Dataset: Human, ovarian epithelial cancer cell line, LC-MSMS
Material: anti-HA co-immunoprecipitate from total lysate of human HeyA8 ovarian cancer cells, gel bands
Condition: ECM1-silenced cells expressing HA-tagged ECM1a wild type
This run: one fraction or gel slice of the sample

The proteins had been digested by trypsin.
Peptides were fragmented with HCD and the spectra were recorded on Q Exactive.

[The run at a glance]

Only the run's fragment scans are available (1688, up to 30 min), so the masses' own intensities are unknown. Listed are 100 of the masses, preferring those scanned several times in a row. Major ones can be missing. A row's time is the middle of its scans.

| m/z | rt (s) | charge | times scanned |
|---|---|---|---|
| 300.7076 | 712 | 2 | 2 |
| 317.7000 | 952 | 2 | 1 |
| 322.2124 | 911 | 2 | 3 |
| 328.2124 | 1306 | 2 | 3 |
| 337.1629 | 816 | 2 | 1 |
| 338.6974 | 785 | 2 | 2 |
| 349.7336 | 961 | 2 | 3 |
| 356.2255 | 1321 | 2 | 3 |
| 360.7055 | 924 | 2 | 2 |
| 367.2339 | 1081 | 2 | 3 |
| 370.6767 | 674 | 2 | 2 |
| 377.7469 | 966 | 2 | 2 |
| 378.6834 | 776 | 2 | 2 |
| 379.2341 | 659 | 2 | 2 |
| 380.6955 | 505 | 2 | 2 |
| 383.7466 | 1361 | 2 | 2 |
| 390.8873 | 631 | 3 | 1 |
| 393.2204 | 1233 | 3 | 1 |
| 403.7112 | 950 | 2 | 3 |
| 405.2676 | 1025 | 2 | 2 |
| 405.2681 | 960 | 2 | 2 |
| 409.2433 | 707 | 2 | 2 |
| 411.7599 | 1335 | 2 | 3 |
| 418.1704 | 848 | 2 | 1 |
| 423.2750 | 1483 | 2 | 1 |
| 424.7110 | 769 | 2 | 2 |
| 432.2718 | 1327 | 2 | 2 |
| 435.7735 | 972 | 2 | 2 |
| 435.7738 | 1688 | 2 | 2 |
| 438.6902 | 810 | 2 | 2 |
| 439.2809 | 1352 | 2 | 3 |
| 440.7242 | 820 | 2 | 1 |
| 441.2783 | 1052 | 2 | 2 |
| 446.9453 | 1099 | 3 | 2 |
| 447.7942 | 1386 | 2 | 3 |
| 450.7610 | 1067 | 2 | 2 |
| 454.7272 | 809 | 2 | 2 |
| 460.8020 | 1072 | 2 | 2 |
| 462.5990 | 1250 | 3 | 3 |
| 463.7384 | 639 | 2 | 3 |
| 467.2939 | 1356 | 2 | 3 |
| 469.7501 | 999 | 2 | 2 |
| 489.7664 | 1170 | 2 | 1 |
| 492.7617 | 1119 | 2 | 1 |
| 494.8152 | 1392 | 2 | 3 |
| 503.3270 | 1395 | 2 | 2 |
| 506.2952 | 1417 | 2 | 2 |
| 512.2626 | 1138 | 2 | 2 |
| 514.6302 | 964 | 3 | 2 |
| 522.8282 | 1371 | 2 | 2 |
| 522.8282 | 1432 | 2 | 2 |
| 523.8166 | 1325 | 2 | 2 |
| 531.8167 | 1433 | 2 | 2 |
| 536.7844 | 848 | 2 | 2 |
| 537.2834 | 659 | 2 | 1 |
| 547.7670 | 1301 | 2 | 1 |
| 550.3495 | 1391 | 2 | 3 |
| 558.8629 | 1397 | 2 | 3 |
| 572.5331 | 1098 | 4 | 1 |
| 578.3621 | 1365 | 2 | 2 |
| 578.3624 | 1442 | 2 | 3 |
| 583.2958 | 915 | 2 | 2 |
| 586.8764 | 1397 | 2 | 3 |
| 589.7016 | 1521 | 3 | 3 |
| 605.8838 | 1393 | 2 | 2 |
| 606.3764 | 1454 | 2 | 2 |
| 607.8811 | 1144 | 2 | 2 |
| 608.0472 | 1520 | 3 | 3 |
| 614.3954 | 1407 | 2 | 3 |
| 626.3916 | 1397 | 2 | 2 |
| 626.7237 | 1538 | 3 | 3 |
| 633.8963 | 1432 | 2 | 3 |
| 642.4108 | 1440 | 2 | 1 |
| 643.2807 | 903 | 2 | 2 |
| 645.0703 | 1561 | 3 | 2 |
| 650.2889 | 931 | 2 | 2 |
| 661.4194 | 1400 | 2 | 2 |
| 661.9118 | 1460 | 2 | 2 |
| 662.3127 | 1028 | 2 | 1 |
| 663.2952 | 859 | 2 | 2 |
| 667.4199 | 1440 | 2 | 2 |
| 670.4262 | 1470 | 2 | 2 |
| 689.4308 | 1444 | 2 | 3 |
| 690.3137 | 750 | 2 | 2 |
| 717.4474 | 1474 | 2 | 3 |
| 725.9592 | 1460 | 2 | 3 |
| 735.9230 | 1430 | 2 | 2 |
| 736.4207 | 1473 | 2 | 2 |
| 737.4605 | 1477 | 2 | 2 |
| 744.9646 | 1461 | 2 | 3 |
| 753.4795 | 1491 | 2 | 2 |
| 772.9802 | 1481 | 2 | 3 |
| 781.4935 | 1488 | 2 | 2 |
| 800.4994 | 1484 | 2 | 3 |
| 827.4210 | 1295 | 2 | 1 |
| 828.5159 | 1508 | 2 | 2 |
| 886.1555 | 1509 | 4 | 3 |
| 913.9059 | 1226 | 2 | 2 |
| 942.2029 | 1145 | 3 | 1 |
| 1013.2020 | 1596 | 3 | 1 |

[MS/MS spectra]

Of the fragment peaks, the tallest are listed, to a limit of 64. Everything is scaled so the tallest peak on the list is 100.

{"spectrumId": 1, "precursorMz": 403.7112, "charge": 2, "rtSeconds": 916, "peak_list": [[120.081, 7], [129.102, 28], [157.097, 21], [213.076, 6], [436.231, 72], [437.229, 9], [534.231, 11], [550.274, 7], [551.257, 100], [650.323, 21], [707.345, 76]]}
Likeliest peptide: VGVN[Deamidated]GFGR (almost certain, 99%)
Fragment annotation:
mz,ion
551.257,y5+
707.345,y7+
436.231,y4+
129.102,a2+
650.323,y6+
157.097,b2+
534.231,y5-NH3+
120.081,immonium F

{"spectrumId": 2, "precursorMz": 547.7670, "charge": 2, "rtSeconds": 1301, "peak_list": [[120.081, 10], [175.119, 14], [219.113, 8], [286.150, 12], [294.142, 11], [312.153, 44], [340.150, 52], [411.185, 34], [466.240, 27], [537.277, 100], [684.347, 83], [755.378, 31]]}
Likeliest peptide: [Gln->pyro-Glu]-QDIAFAYQR (almost certain, 99%)
Fragment annotation:
mz,ion
537.277,y4+
684.347,y5+
340.150,b3+
312.153,a3+
411.185,b4+
755.378,y6+
466.240,y3+
175.119,y1+
286.150,y2-NH3+
120.081,immonium F
219.113,internal-AF

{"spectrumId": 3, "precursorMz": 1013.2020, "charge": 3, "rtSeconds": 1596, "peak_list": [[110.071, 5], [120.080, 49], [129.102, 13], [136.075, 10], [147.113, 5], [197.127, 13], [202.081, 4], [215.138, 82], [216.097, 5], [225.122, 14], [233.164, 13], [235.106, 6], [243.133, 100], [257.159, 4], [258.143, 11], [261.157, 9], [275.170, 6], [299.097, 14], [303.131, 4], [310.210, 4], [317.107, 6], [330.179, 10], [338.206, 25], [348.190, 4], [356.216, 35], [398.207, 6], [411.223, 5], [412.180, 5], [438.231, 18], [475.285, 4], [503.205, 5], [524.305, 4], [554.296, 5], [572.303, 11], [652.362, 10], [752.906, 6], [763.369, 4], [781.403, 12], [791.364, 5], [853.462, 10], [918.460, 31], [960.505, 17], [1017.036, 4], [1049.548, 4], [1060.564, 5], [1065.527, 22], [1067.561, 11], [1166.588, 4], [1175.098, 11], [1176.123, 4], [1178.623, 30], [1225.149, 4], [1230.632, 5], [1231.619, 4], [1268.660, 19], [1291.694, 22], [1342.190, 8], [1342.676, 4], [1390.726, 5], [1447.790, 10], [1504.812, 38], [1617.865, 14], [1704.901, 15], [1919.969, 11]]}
Likeliest peptide: EILFSVDSSINQSIGGVILFHETLYQK (almost certain, 99%)
Fragment annotation:
mz,ion
243.133,b2+
215.138,a2+
120.080,immonium F
1504.812,y13+
356.216,b3+
918.460,y7+
1178.623,y9+
338.206,b3-H2O+
1291.694,y10+
1065.527,y8+
438.231,y3+
1704.901,y15+
225.122,b2-H2O+
233.164,internal-LF-CO
129.102,y1-H2O+
781.403,y6+
258.143,y2-NH3+
572.303,b5-H2O+
1175.098,y21++
330.179,internal-LFS-H2O
136.075,immonium Y
1447.790,y12+
652.362,y5+
261.157,internal-LF
275.170,y2+
235.106,internal-FS
752.906,y13++
216.097,internal-QS
110.071,immonium H
147.113,y1+
348.190,internal-LFS
257.159,y2-H2O+
1166.588,y21-NH3++

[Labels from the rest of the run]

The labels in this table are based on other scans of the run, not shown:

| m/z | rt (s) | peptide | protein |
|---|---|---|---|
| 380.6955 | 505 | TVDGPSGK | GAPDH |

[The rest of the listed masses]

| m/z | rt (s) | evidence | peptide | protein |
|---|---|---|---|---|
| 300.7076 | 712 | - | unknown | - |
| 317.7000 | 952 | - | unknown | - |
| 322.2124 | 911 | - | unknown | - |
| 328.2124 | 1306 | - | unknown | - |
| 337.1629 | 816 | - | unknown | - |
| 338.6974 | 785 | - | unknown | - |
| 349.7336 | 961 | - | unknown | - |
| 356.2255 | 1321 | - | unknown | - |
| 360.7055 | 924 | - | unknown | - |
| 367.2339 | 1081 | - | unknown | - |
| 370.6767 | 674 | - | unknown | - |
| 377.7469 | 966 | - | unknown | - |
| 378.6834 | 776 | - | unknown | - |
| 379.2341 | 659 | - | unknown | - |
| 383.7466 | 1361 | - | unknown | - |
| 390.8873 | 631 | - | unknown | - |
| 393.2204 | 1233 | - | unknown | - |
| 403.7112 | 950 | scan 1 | VGVN[Deamidated]GFGR | GAPDH |
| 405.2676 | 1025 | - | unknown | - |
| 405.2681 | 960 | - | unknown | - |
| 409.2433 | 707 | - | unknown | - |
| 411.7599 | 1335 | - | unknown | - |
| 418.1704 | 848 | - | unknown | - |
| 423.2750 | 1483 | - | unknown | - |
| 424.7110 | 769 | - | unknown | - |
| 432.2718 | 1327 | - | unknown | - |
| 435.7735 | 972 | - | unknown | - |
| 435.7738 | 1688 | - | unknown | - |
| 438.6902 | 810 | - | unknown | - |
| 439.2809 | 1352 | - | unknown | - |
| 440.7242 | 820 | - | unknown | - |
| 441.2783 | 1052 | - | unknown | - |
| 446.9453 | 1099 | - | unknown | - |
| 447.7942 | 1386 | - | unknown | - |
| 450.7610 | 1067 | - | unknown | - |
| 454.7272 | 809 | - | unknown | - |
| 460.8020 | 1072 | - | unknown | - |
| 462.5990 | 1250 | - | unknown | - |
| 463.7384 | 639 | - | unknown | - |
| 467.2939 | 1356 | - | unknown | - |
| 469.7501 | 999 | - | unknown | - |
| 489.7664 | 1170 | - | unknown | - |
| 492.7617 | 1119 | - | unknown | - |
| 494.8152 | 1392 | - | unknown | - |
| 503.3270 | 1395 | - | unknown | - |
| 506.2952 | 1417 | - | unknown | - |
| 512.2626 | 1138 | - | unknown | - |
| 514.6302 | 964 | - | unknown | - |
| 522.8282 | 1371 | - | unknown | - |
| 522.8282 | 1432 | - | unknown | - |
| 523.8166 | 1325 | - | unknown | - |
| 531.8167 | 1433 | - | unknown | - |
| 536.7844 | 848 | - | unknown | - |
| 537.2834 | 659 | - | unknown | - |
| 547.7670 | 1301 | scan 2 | [Gln->pyro-Glu]-QDIAFAYQR | ANXA2 |
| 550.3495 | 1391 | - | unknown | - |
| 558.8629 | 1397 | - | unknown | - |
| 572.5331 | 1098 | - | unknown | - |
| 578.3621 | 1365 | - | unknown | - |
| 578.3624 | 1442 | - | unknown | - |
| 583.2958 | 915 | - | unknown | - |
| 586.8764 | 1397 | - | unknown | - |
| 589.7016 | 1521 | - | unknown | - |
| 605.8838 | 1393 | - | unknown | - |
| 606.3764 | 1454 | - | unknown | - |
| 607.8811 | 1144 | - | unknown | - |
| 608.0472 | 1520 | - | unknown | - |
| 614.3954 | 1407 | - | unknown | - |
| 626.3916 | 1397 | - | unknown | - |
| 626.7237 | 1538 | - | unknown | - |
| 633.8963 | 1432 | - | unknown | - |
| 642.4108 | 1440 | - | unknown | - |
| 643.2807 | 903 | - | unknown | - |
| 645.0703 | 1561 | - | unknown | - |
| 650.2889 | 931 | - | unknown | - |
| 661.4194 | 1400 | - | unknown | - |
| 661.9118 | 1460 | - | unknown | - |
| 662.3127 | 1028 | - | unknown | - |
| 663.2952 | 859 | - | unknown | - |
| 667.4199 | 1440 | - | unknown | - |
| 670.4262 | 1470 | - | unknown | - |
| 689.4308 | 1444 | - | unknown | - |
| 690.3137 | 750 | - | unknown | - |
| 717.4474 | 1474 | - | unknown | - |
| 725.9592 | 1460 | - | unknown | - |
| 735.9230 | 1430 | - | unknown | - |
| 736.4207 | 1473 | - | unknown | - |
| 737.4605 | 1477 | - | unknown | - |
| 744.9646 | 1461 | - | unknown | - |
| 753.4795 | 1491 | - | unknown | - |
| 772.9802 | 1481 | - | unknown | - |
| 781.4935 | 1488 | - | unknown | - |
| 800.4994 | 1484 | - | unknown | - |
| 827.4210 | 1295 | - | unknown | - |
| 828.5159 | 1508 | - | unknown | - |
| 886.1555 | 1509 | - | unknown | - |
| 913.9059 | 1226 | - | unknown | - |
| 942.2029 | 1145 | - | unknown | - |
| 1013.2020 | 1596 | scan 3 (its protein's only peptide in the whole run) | EILFSVDSSINQSIGGVILFHETLYQK | ALDOB (rests on one peptide) |

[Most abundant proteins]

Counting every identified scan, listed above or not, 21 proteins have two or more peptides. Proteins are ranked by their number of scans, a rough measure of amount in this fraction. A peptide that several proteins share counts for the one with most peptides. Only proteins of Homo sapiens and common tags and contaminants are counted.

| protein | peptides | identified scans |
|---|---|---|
| Glyceraldehyde-3-phosphate dehydrogenase (GAPDH, P04406) | 11 | 18 |
| Keratin, type II cytoskeletal 1 (KRT1, P04264), a common contaminant | 12 | 13 |
| Annexin A2 (ANXA2, P07355) | 8 | 10 |
| Keratin, type I cytoskeletal 10 (KRT10, P13645), a common contaminant | 7 | 7 |
| Albumin (ALB, P02769, Bos taurus), a common contaminant | 7 | 7 |
| Trypsin (P00761, Sus scrofa), a common contaminant | 4 | 7 |
| Keratin, type I cytoskeletal 9 (KRT9, P35527), a common contaminant | 5 | 6 |
| Annexin A1 (ANXA1, P04083) | 5 | 5 |
| Nascent polypeptide-associated complex subunit alpha (NACA, Q13765) | 3 | 5 |
| Actin, cytoplasmic 2 (ACTG1, P63261) (or a close relative) | 4 | 4 |
| Keratin, type II cytoskeletal 6C (KRT6C, P48668) (or a close relative), a common contaminant | 4 | 4 |
| Proliferating cell nuclear antigen (PCNA, P12004) | 4 | 4 |
| Heterogeneous nuclear ribonucleoproteins A2/B1 (HNRNPA2B1, P22626) | 4 | 4 |
| Heterogeneous nuclear ribonucleoprotein A1 (HNRNPA1, P09651) (or a close relative) | 3 | 4 |
| L-lactate dehydrogenase B chain (LDHB, P07195) | 3 | 3 |
| Serine/threonine-protein phosphatase PP1-beta catalytic subunit (PPP1CB, P62140) | 3 | 3 |
| F-actin-capping protein subunit alpha-1 (CAPZA1, P52907) | 2 | 2 |
| Elongation factor 1-alpha 1 (EEF1A1, P68104) (or a close relative) | 2 | 2 |
| Small ribosomal subunit protein eS6 (RPS6, P62753) | 2 | 2 |
| Albumin (ALB, P02768) | 2 | 2 |
| Annexin A5 (ANXA5, P08758) | 2 | 2 |